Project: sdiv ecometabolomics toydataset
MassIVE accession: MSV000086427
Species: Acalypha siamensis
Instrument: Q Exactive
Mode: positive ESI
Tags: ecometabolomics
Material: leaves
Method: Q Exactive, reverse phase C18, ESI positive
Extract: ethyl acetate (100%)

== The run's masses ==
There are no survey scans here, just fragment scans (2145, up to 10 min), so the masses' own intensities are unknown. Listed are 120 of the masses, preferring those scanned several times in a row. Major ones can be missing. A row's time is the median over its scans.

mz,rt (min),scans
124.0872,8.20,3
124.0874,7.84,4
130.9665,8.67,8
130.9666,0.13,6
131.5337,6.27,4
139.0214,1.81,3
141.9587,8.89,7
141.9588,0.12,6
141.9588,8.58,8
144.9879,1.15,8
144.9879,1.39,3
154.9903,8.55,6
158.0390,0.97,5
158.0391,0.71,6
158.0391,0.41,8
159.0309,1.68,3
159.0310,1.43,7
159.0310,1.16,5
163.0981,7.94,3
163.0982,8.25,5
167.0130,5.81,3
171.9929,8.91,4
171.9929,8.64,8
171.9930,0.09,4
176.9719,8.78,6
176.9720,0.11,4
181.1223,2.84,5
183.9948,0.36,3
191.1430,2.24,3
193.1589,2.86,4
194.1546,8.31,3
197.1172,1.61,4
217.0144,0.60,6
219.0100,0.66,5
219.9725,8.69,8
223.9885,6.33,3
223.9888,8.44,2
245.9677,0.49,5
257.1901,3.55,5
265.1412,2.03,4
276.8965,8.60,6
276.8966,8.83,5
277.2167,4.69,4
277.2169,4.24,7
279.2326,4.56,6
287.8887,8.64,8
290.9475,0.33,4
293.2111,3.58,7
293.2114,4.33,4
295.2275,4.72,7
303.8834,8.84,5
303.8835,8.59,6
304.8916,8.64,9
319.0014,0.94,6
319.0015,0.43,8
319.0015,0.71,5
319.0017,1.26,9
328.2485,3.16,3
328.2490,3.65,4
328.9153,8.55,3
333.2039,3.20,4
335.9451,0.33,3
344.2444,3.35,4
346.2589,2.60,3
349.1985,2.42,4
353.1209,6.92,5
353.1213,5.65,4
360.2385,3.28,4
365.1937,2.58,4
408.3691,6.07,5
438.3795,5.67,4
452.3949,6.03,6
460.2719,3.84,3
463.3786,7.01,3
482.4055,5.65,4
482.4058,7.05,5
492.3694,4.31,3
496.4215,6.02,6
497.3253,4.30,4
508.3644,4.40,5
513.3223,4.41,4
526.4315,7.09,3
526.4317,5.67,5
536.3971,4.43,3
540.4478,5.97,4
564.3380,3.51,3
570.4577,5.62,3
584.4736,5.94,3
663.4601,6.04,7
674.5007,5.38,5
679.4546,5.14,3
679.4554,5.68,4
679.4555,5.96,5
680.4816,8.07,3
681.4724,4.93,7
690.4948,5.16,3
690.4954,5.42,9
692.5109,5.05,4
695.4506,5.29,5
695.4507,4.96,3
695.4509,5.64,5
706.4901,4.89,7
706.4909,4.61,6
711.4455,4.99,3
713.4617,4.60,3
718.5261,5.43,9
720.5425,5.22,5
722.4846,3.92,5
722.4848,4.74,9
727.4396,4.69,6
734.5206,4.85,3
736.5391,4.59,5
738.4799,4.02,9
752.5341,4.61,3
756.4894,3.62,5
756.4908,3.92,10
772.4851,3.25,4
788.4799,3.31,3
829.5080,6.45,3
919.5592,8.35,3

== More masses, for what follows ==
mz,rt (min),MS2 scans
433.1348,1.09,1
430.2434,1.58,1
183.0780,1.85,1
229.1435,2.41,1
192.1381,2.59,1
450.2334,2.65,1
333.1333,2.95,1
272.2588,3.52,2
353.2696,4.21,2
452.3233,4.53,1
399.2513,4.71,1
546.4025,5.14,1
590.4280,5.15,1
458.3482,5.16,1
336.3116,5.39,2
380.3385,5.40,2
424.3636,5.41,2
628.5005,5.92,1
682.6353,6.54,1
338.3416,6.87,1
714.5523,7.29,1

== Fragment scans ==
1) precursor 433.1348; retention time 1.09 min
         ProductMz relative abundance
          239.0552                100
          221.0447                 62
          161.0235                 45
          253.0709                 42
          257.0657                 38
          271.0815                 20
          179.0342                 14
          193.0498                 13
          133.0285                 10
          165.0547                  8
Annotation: Tentatively Griselinoside, COC(=O)C1=COC(OC2OC(CO)C(O)C(O)C2O)C2C(C(=O)OC)CC(=O)C12 or a related isomer (C18H24O12, [M+H]+). Confidence 0.65.
Annotated peaks: 133.0285 = C8H5O2+; 161.0235 = C9H5O3+; 165.0547 = C9H9O3+; 179.0342 = C9H7O4+; 193.0498 = C10H9O4+; 221.0447 = C11H9O5+; 239.0552 = C11H11O6+; 253.0709 = C12H13O6+; 257.0657 = C11H13O7+; 271.0815 = C12H15O7+

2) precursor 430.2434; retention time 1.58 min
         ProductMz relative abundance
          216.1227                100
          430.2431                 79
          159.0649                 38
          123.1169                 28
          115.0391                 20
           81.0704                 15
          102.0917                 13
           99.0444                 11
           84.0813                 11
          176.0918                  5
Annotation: Likely COC(=O)CCC(=O)OCCN1C(C)(C)CC(OC(=O)CCC(=O)OC)CC1(C)C (C21H35NO8, [M+H]+). Confidence 0.77.
Candidates for C21H35NO8 [M+H]+, with the chance of each: 0.77 COC(=O)CCC(=O)OCCN1C(C)(C)CC(OC(=O)CCC(=O)OC)CC1(C)C; 0.23 something else
Annotated peaks: 81.0704 = C6H9+; 84.0813 = C5H10N+ tetrahydropyridinium (piperidine type); 99.0444 = C5H7O2+; 102.0917 = C5H12NO+; 115.0391 = C5H7O3+ (*C(=O)CCC(=O)OC); 123.1169 = C9H15+; 159.0649 = C7H11O4+ (*CCOC(=O)CCC(=O)OC); 176.0918 = C7H14NO4+; 216.1227 = C10H18NO4+; 430.2431 = C21H36NO8+ (precursor)

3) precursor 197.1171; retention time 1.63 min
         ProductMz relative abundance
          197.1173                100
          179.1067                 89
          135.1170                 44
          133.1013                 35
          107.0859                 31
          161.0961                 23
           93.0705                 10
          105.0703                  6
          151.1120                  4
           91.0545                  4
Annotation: [M+H]+ of Loliolide (C11H16O3); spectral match. C1(O)CC(C)(C)C2=CC(=O)OC2(C)C1.
Annotated peaks: 91.0545 = C7H7+; 93.0705 = C7H9+; 105.0703 = C8H9+; 107.0859 = C8H11+; 133.1013 = C10H13+; 135.1170 = C10H15+; 151.1120 = C10H15O+; 161.0961 = C11H13O+; 179.1067 = C11H15O2+; 197.1173 = C11H17O3+ (precursor)

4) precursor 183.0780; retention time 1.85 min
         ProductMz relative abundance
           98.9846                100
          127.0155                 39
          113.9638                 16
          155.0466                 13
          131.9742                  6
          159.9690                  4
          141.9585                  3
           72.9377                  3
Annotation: Triethyl phosphate, CCOP(=O)(OCC)OCC; C6H15O4P, [M+H]+. No standard was run. Confidence 0.97. Class: Organic phosphoric acids and derivatives.
Candidates for C6H15O4P [M+H]+, with the chance of each: 0.97 Triethyl phosphate, CCOP(=O)(OCC)OCC; 0.03 something else
Annotated peaks: 98.9846 = H4O4P+; 127.0155 = C2H8O4P+; 155.0466 = C4H12O4P+

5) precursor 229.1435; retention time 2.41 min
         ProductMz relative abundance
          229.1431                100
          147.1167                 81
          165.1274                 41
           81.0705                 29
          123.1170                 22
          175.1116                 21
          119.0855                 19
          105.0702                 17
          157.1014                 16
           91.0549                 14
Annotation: Lipid FA 12:2;O2 (C12H20O4, [M+H]+), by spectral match.
Annotated peaks: 81.0705 = C6H9+; 91.0549 = C7H7+; 105.0702 = C8H9+; 119.0855 = C9H11+; 123.1170 = C9H15+; 147.1167 = C11H15+; 157.1014 = C12H13+; 165.1274 = C11H17O+; 175.1116 = C12H15O+; 229.1431 = C12H21O4+ (precursor)

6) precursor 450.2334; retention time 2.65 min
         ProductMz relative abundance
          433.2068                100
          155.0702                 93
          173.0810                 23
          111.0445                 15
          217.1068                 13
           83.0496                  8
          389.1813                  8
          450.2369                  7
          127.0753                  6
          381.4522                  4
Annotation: Likely 1,4,7,14,17,20-hexaoxacyclohexacosane-8,13,21,26-tetrone, O=C1CCCCC(=O)OCCOCCOC(=O)CCCCC(=O)OCCOCCO1 (C20H32O10, [M+NH4]+). Confidence 0.72.
Candidates for C20H32O10 [M+NH4]+, with the chance of each: 0.72 1,4,7,14,17,20-hexaoxacyclohexacosane-8,13,21,26-tetrone, O=C1CCCCC(=O)OCCOCCOC(=O)CCCCC(=O)OCCOCCO1; 0.28 something else
Annotated peaks: 83.0496 = C5H7O+; 111.0445 = C6H7O2+; 127.0753 = C7H11O2+; 155.0702 = C8H11O3+; 173.0810 = C8H13O4+; 217.1068 = C10H17O5+; 389.1813 = C18H29O9+; 433.2068 = C20H33O10+; 450.2369 = C20H36NO10+ (precursor)

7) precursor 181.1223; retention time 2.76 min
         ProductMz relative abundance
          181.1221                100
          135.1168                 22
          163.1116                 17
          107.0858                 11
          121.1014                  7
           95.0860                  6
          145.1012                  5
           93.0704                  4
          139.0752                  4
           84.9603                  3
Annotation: Putatively Dihydroactinidiolide (C11H16O2, [M+H]+): CC1(C)CCCC2(C)OC(=O)C=C12.
Annotated peaks: 93.0704 = C7H9+; 95.0860 = C7H11+; 107.0858 = C8H11+; 121.1014 = C9H13+; 135.1168 = C10H15+; 139.0752 = C8H11O2+; 145.1012 = C11H13+; 163.1116 = C11H15O+; 181.1221 = C11H17O2+ (precursor)

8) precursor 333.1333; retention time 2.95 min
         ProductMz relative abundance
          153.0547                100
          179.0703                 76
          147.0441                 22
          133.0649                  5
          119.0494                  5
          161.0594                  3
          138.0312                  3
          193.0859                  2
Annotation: Tentatively Duartin (-), COc1ccc(C2COc3c(ccc(O)c3OC)C2)c(OC)c1O or a related isomer (C18H20O6, [M+H]+). Confidence 0.64.
Candidates for C18H20O6 [M+H]+, with the chance of each: 0.34 Duartin (-), COc1ccc(C2COc3c(ccc(O)c3OC)C2)c(OC)c1O; 0.12 8,5'-dihydroxy-7,3',4'-trimethoxyflavan, COc1ccc2c(c1O)OC(c1cc(O)c(OC)c(OC)c1)CC2; 0.54 something else
Annotated peaks: 119.0494 = C8H7O+; 133.0649 = C9H9O+; 147.0441 = C9H7O2+; 153.0547 = C8H9O3+; 179.0703 = C10H11O3+

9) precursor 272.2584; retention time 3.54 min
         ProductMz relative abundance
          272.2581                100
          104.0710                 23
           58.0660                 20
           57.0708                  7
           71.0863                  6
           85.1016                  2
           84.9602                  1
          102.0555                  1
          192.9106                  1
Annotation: Likely 2-(Dodecyldimethylammonio)acetate, CCCCCCCCCCCC[N+](C)(C)CC(=O)[O-] or a close isomer (C16H33NO2, [M+H]+). Confidence 0.82.
Annotated peaks: 57.0708 = C4H9+; 58.0660 = C3H8N+; 71.0863 = C5H11+; 85.1016 = C6H13+; 104.0710 = C4H10NO2+; 272.2581 = C16H34NO2+ (precursor)

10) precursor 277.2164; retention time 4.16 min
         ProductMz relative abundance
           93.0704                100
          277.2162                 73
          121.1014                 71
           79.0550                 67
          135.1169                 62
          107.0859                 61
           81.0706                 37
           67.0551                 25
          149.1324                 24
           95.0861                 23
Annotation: Lipid FA 18:3;O (C18H30O3, [M+H-H2O]+), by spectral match.
Annotated peaks: 67.0551 = C5H7+; 79.0550 = C6H7+; 81.0706 = C6H9+; 93.0704 = C7H9+; 95.0861 = C7H11+; 107.0859 = C8H11+; 121.1014 = C9H13+; 135.1169 = C10H15+; 149.1324 = C11H17+; 277.2162 = C18H29O2+ (precursor)

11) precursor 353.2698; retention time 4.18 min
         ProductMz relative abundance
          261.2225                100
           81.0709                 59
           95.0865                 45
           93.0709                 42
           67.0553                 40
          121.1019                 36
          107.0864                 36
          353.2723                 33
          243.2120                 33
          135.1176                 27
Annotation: A weak lead: MG 18:3, C21H36O4, [M+H]+. Confidence 0.51.
Annotated peaks: 67.0553 = C5H7+; 81.0709 = C6H9+; 93.0709 = C7H9+; 95.0865 = C7H11+; 107.0864 = C8H11+; 121.1019 = C9H13+; 135.1176 = C10H15+; 243.2120 = C18H27+; 261.2225 = C18H29O+; 353.2723 = C21H37O4+ (precursor)

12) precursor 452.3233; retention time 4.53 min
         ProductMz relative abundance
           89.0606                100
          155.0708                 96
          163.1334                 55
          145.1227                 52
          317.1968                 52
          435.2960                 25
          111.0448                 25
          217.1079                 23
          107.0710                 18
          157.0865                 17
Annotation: Likely Bis[2-(2-butoxyethoxy)ethyl] hexandioate, CCCCOCCOCCOC(=O)CCCCC(=O)OCCOCCOCCCC (C22H42O8, [M+NH4]+). Confidence 0.71.
Candidates for C22H42O8 [M+NH4]+, with the chance of each: 0.71 Bis[2-(2-butoxyethoxy)ethyl] hexandioate, CCCCOCCOCCOC(=O)CCCCC(=O)OCCOCCOCCCC; 0.03 bis[2-(2-butoxyethoxy)ethyl] 2-propylpropanedioate, CCCCOCCOCCOC(=O)C(CCC)C(=O)OCCOCCOCCCC; 0.26 something else
Annotated peaks: 89.0606 = C4H9O2+; 107.0710 = C4H11O3+; 111.0448 = C6H7O2+; 145.1227 = C8H17O2+ (*CCOCCOCCCC); 155.0708 = C8H11O3+; 157.0865 = C8H13O3+; 163.1334 = C8H19O3+ (*OCCOCCOCCCC); 217.1079 = C10H17O5+; 435.2960 = C22H43O8+

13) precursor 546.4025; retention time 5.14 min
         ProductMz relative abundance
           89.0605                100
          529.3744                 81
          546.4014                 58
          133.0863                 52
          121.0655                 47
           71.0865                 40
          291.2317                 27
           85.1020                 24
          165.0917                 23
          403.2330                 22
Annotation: Tentatively CCCCCCCCCc1ccc(OCCOCCOCCOCCOCCOCCOCCO)cc1 (C29H52O8, [M+NH4]+). Confidence 0.56.
Candidates for C29H52O8 [M+NH4]+, with the chance of each: 0.56 CCCCCCCCCc1ccc(OCCOCCOCCOCCOCCOCCOCCO)cc1; 0.09 CCCCCCC(C)(C)c1ccc(OCCOCCOCCOCCOCCOCCOCCO)cc1; 0.04 CCC(C)CCC(CC)c1ccc(OCCOCCOCCOCCOCCOCCOCCO)cc1; 0.31 something else
Annotated peaks: 71.0865 = C5H11+; 85.1020 = C6H13+; 121.0655 = C8H9O+; 165.0917 = C10H13O2+; 291.2317 = C19H31O2+; 403.2330 = C20H35O8+; 529.3744 = C29H53O8+; 546.4014 = C29H56NO8+ (precursor)

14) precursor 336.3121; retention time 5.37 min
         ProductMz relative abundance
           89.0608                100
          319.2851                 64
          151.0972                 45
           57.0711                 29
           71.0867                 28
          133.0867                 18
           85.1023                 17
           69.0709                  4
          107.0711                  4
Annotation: Likely Triethylene Glycol Monododecyl Ether, CCCCCCCCCCCCOCCOCCOCCO or a close isomer (C18H38O4, [M+NH4]+). Confidence 0.79. Class: Organooxygen compounds.
Annotated peaks: 69.0709 = C5H9+; 71.0867 = C5H11+; 85.1023 = C6H13+; 151.0972 = C6H15O4+; 319.2851 = C18H39O4+

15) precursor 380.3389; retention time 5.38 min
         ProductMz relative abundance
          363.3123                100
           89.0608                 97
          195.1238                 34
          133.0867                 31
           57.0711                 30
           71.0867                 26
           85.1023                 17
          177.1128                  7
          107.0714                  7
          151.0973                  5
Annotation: Likely 3,6,9,12-Tetraoxatetracosan-1-ol, CCCCCCCCCCCCOCCOCCOCCOCCO or a close isomer (C20H42O5, [M+NH4]+). Confidence 0.81.
Annotated peaks: 71.0867 = C5H11+; 85.1023 = C6H13+; 107.0714 = C4H11O3+; 151.0973 = C6H15O4+; 195.1238 = C8H19O5+; 363.3123 = C20H43O5+

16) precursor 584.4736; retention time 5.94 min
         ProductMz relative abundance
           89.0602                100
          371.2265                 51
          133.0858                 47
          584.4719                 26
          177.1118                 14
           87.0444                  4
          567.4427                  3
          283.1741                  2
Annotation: Tentatively CCCCCCCCCCCCCCOCCOCCOCCOCCOCCOCCOCCOCCO or a related isomer (C30H62O9, [M+NH4]+). Confidence 0.60.
Annotated peaks: 89.0602 = C4H9O2+; 133.0858 = C6H13O3+; 177.1118 = C8H17O4+; 584.4719 = C30H66NO9+ (precursor)

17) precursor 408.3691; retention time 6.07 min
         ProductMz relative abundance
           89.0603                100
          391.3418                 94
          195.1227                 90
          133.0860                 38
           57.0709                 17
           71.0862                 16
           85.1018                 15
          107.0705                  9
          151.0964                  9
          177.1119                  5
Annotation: Tentatively 2-[2-[2-(2-tetradecoxyethoxy)ethoxy]ethoxy]ethanol, CCCCCCCCCCCCCCOCCOCCOCCOCCO or a related isomer (C22H46O5, [M+NH4]+). Confidence 0.69. Class: Organooxygen compounds.
Annotated peaks: 57.0709 = C4H9+; 71.0862 = C5H11+; 85.1018 = C6H13+; 107.0705 = C4H11O3+; 151.0964 = C6H15O4+; 195.1227 = C8H19O5+; 391.3418 = C22H47O5+

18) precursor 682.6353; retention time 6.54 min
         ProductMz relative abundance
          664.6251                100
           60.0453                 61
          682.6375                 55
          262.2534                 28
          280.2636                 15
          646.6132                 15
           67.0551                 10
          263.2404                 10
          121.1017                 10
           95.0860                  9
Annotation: Probably Cer 42:1;O4, C42H83NO5, as [M+H]+. Confidence 0.89.
Annotated peaks: 60.0453 = C2H6NO+; 67.0551 = C5H7+; 95.0860 = C7H11+; 121.1017 = C9H13+; 262.2534 = C18H32N+; 280.2636 = C18H34NO+; 646.6132 = C42H80NO3+; 664.6251 = C42H82NO4+; 682.6375 = C42H84NO5+ (precursor)

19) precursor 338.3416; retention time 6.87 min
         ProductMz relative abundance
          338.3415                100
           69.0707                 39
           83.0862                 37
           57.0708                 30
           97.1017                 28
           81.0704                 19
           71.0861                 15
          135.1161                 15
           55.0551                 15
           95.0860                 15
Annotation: FA 22:1 amide, C22H43NO, [M+H]+ (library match).
Annotated peaks: 55.0551 = C4H7+; 57.0708 = C4H9+; 69.0707 = C5H9+; 71.0861 = C5H11+; 81.0704 = C6H9+; 83.0862 = C6H11+; 95.0860 = C7H11+; 97.1017 = C7H13+; 338.3415 = C22H44NO+ (precursor)

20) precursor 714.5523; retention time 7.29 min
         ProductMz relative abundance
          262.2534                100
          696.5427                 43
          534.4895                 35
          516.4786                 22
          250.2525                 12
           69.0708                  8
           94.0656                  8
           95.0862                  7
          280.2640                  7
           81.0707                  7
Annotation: A weak lead: HexCer 34:2;O3, C40H75NO9, [M+H]+. Confidence 0.61.
Annotated peaks: 69.0708 = C5H9+; 81.0707 = C6H9+; 94.0656 = C6H8N+; 95.0862 = C7H11+; 250.2525 = C17H32N+; 262.2534 = C18H32N+; 280.2640 = C18H34NO+; 516.4786 = C34H62NO2+; 534.4895 = C34H64NO3+; 696.5427 = C40H74NO8+

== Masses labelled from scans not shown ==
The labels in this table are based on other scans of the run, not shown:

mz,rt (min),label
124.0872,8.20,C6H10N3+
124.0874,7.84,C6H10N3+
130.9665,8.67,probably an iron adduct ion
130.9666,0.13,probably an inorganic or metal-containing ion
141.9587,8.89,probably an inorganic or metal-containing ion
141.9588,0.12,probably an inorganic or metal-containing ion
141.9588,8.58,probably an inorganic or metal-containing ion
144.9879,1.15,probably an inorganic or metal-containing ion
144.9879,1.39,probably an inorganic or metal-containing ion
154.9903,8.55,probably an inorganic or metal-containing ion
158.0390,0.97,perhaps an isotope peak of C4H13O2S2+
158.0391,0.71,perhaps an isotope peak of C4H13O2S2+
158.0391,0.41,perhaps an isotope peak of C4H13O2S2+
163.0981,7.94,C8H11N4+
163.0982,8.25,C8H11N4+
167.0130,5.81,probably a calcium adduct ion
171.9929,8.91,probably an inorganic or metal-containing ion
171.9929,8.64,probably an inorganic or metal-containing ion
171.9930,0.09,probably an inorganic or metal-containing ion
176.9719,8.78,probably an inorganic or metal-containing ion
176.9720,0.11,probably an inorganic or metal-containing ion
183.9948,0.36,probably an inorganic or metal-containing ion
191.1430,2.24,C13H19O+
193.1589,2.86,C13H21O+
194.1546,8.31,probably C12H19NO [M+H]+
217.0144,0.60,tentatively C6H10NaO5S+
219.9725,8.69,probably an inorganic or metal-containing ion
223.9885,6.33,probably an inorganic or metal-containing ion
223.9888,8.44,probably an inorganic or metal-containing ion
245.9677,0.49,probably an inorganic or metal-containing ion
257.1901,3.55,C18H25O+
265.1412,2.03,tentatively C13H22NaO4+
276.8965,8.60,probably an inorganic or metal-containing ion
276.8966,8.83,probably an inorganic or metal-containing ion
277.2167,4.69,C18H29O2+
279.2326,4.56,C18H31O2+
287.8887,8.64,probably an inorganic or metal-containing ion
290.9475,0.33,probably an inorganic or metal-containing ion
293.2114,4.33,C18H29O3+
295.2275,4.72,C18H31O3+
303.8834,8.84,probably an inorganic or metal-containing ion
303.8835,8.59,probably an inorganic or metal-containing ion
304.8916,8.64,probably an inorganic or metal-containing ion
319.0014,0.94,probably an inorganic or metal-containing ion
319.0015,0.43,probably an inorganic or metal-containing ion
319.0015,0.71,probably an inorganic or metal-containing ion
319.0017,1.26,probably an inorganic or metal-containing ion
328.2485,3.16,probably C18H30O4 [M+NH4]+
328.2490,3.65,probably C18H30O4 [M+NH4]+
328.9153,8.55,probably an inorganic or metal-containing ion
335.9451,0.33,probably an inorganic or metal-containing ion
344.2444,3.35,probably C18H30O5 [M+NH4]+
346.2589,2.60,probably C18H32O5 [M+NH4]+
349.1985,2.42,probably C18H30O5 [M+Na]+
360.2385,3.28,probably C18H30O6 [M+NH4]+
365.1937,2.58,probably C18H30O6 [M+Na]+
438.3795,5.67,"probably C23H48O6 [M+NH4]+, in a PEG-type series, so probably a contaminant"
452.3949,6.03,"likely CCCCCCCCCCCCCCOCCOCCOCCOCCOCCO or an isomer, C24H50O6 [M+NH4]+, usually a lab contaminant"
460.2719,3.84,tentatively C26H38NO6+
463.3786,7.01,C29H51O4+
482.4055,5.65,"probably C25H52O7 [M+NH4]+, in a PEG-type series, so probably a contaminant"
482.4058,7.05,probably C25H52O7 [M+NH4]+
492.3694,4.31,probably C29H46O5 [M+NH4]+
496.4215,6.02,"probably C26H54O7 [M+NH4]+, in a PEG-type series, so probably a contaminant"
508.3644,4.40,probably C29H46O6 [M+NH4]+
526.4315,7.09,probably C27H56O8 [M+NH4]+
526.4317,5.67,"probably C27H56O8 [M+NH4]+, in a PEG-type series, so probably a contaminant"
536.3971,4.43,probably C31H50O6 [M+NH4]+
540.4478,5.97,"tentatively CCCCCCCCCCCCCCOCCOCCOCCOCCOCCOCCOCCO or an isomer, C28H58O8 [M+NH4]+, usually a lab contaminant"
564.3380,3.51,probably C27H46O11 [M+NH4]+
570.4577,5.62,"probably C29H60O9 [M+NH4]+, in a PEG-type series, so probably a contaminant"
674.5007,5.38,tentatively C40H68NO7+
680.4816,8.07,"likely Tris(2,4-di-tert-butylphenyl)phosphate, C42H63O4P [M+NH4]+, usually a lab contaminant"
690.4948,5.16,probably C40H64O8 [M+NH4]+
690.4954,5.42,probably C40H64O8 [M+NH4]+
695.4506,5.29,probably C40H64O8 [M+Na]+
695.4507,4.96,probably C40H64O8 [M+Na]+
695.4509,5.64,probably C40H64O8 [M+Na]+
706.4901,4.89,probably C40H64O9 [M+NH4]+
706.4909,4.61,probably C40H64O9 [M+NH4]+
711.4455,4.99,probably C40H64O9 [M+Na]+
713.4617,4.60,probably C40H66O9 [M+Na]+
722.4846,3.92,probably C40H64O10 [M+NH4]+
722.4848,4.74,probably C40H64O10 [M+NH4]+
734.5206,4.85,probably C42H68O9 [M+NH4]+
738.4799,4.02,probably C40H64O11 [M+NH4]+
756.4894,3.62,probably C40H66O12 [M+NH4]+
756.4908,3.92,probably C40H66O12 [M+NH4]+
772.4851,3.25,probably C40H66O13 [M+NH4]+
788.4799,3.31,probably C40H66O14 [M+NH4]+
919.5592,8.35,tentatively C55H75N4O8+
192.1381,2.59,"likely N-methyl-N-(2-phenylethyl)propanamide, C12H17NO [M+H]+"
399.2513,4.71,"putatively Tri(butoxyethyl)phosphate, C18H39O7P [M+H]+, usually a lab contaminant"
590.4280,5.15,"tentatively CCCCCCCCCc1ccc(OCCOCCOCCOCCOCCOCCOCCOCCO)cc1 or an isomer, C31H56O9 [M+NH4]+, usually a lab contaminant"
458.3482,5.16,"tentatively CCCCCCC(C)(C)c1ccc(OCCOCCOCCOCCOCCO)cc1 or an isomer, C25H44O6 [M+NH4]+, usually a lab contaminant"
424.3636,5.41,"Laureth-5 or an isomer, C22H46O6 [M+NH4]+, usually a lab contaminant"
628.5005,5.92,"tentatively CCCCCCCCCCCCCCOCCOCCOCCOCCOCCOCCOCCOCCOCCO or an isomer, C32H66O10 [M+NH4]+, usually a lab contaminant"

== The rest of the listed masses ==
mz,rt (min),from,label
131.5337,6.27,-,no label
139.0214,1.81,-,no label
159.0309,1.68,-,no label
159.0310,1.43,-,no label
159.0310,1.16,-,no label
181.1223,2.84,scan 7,"putatively Dihydroactinidiolide, C11H16O2 [M+H]+"
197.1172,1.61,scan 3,"putatively Loliolide, C11H16O3 [M+H]+"
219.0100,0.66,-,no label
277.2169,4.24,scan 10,"putatively FA 18:3;O, C18H30O3 [M+H-H2O]+"
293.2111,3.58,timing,probably [M+H-H2O]+ of the molecule that gives 328.2490 (C18H30O4)
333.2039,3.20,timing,probably [M+Na]+ of the molecule that gives 328.2485 (C18H30O4)
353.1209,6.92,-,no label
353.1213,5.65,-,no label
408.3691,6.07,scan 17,"tentatively 2-[2-[2-(2-tetradecoxyethoxy)ethoxy]ethoxy]ethanol or an isomer, C22H46O5 [M+NH4]+, usually a lab contaminant"
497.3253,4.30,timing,probably [M+Na]+ of the molecule that gives 492.3694 (C29H46O5)
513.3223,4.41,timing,probably [M+Na]+ of the molecule that gives 508.3644 (C29H46O6)
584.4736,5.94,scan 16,"tentatively CCCCCCCCCCCCCCOCCOCCOCCOCCOCCOCCOCCOCCO or an isomer, C30H62O9 [M+NH4]+, usually a lab contaminant"
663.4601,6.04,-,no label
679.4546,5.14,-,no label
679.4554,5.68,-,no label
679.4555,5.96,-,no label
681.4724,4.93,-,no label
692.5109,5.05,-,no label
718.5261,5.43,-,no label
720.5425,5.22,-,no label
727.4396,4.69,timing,probably [M+Na]+ of the molecule that gives 722.4848 (C40H64O10)
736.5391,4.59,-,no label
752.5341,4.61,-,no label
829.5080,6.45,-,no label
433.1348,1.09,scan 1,"tentatively Griselinoside or an isomer, C18H24O12 [M+H]+"
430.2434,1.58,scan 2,"likely COC(=O)CCC(=O)OCCN1C(C)(C)CC(OC(=O)CCC(=O)OC)CC1(C)C, C21H35NO8 [M+H]+, usually a lab contaminant"
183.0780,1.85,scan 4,"Triethyl phosphate, C6H15O4P [M+H]+, usually a lab contaminant"
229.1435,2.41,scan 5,"putatively FA 12:2;O2, C12H20O4 [M+H]+"
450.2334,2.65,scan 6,"likely 1,4,7,14,17,20-hexaoxacyclohexacosane-8,13,21,26-tetrone, C20H32O10 [M+NH4]+, usually a lab contaminant"
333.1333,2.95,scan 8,"tentatively Duartin (-) or an isomer, C18H20O6 [M+H]+"
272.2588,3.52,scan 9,"likely 2-(Dodecyldimethylammonio)acetate or an isomer, C16H33NO2 [M+H]+, usually a lab contaminant"
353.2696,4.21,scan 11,"tentatively MG 18:3, C21H36O4 [M+H]+"
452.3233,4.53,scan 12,"likely Bis[2-(2-butoxyethoxy)ethyl] hexandioate, C22H42O8 [M+NH4]+, usually a lab contaminant"
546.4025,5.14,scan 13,"tentatively CCCCCCCCCc1ccc(OCCOCCOCCOCCOCCOCCOCCO)cc1, C29H52O8 [M+NH4]+, usually a lab contaminant"
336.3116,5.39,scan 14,"likely Triethylene Glycol Monododecyl Ether or an isomer, C18H38O4 [M+NH4]+, usually a lab contaminant"
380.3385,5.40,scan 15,"likely 3,6,9,12-Tetraoxatetracosan-1-ol or an isomer, C20H42O5 [M+NH4]+, usually a lab contaminant"
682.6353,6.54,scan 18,"likely Cer 42:1;O4, C42H83NO5 [M+H]+"
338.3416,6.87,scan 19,"putatively FA 22:1 amide, C22H43NO [M+H]+, usually a lab contaminant"
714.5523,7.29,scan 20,"tentatively HexCer 34:2;O3, C40H75NO9 [M+H]+"

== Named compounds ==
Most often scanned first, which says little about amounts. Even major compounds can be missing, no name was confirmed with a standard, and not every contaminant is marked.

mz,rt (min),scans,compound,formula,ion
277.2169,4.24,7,putatively FA 18:3;O,C18H30O3,[M+H-H2O]+
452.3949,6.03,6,"likely CCCCCCCCCCCCCCOCCOCCOCCOCCOCCO or an isomer, usually a lab contaminant",C24H50O6,[M+NH4]+
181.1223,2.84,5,putatively Dihydroactinidiolide,C11H16O2,[M+H]+
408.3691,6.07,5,"tentatively 2-[2-[2-(2-tetradecoxyethoxy)ethoxy]ethoxy]ethanol or an isomer, usually a lab contaminant",C22H46O5,[M+NH4]+
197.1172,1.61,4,putatively Loliolide,C11H16O3,[M+H]+
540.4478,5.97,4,"tentatively CCCCCCCCCCCCCCOCCOCCOCCOCCOCCOCCOCCO or an isomer, usually a lab contaminant",C28H58O8,[M+NH4]+
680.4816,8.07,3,"likely Tris(2,4-di-tert-butylphenyl)phosphate, usually a lab contaminant",C42H63O4P,[M+NH4]+
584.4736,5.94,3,"tentatively CCCCCCCCCCCCCCOCCOCCOCCOCCOCCOCCOCCOCCO or an isomer, usually a lab contaminant",C30H62O9,[M+NH4]+
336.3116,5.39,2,"likely Triethylene Glycol Monododecyl Ether or an isomer, usually a lab contaminant",C18H38O4,[M+NH4]+
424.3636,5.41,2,"Laureth-5 or an isomer, usually a lab contaminant",C22H46O6,[M+NH4]+
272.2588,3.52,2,"likely 2-(Dodecyldimethylammonio)acetate or an isomer, usually a lab contaminant",C16H33NO2,[M+H]+
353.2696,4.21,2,tentatively MG 18:3,C21H36O4,[M+H]+
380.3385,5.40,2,"likely 3,6,9,12-Tetraoxatetracosan-1-ol or an isomer, usually a lab contaminant",C20H42O5,[M+NH4]+
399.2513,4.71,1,"putatively Tri(butoxyethyl)phosphate, usually a lab contaminant",C18H39O7P,[M+H]+
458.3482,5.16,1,"tentatively CCCCCCC(C)(C)c1ccc(OCCOCCOCCOCCOCCO)cc1 or an isomer, usually a lab contaminant",C25H44O6,[M+NH4]+
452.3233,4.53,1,"likely Bis[2-(2-butoxyethoxy)ethyl] hexandioate, usually a lab contaminant",C22H42O8,[M+NH4]+
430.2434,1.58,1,"likely COC(=O)CCC(=O)OCCN1C(C)(C)CC(OC(=O)CCC(=O)OC)CC1(C)C, usually a lab contaminant",C21H35NO8,[M+H]+
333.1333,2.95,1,tentatively Duartin (-) or an isomer,C18H20O6,[M+H]+
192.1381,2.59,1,likely N-methyl-N-(2-phenylethyl)propanamide,C12H17NO,[M+H]+
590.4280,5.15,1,"tentatively CCCCCCCCCc1ccc(OCCOCCOCCOCCOCCOCCOCCOCCO)cc1 or an isomer, usually a lab contaminant",C31H56O9,[M+NH4]+
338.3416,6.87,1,"putatively FA 22:1 amide, usually a lab contaminant",C22H43NO,[M+H]+
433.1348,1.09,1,tentatively Griselinoside or an isomer,C18H24O12,[M+H]+
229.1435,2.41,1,putatively FA 12:2;O2,C12H20O4,[M+H]+
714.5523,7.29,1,tentatively HexCer 34:2;O3,C40H75NO9,[M+H]+
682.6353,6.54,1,likely Cer 42:1;O4,C42H83NO5,[M+H]+
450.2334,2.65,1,"likely 1,4,7,14,17,20-hexaoxacyclohexacosane-8,13,21,26-tetrone, usually a lab contaminant",C20H32O10,[M+NH4]+
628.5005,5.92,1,"tentatively CCCCCCCCCCCCCCOCCOCCOCCOCCOCCOCCOCCOCCOCCO or an isomer, usually a lab contaminant",C32H66O10,[M+NH4]+
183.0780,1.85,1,"Triethyl phosphate, usually a lab contaminant",C6H15O4P,[M+H]+
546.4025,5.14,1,"tentatively CCCCCCCCCc1ccc(OCCOCCOCCOCCOCCOCCOCCO)cc1, usually a lab contaminant",C29H52O8,[M+NH4]+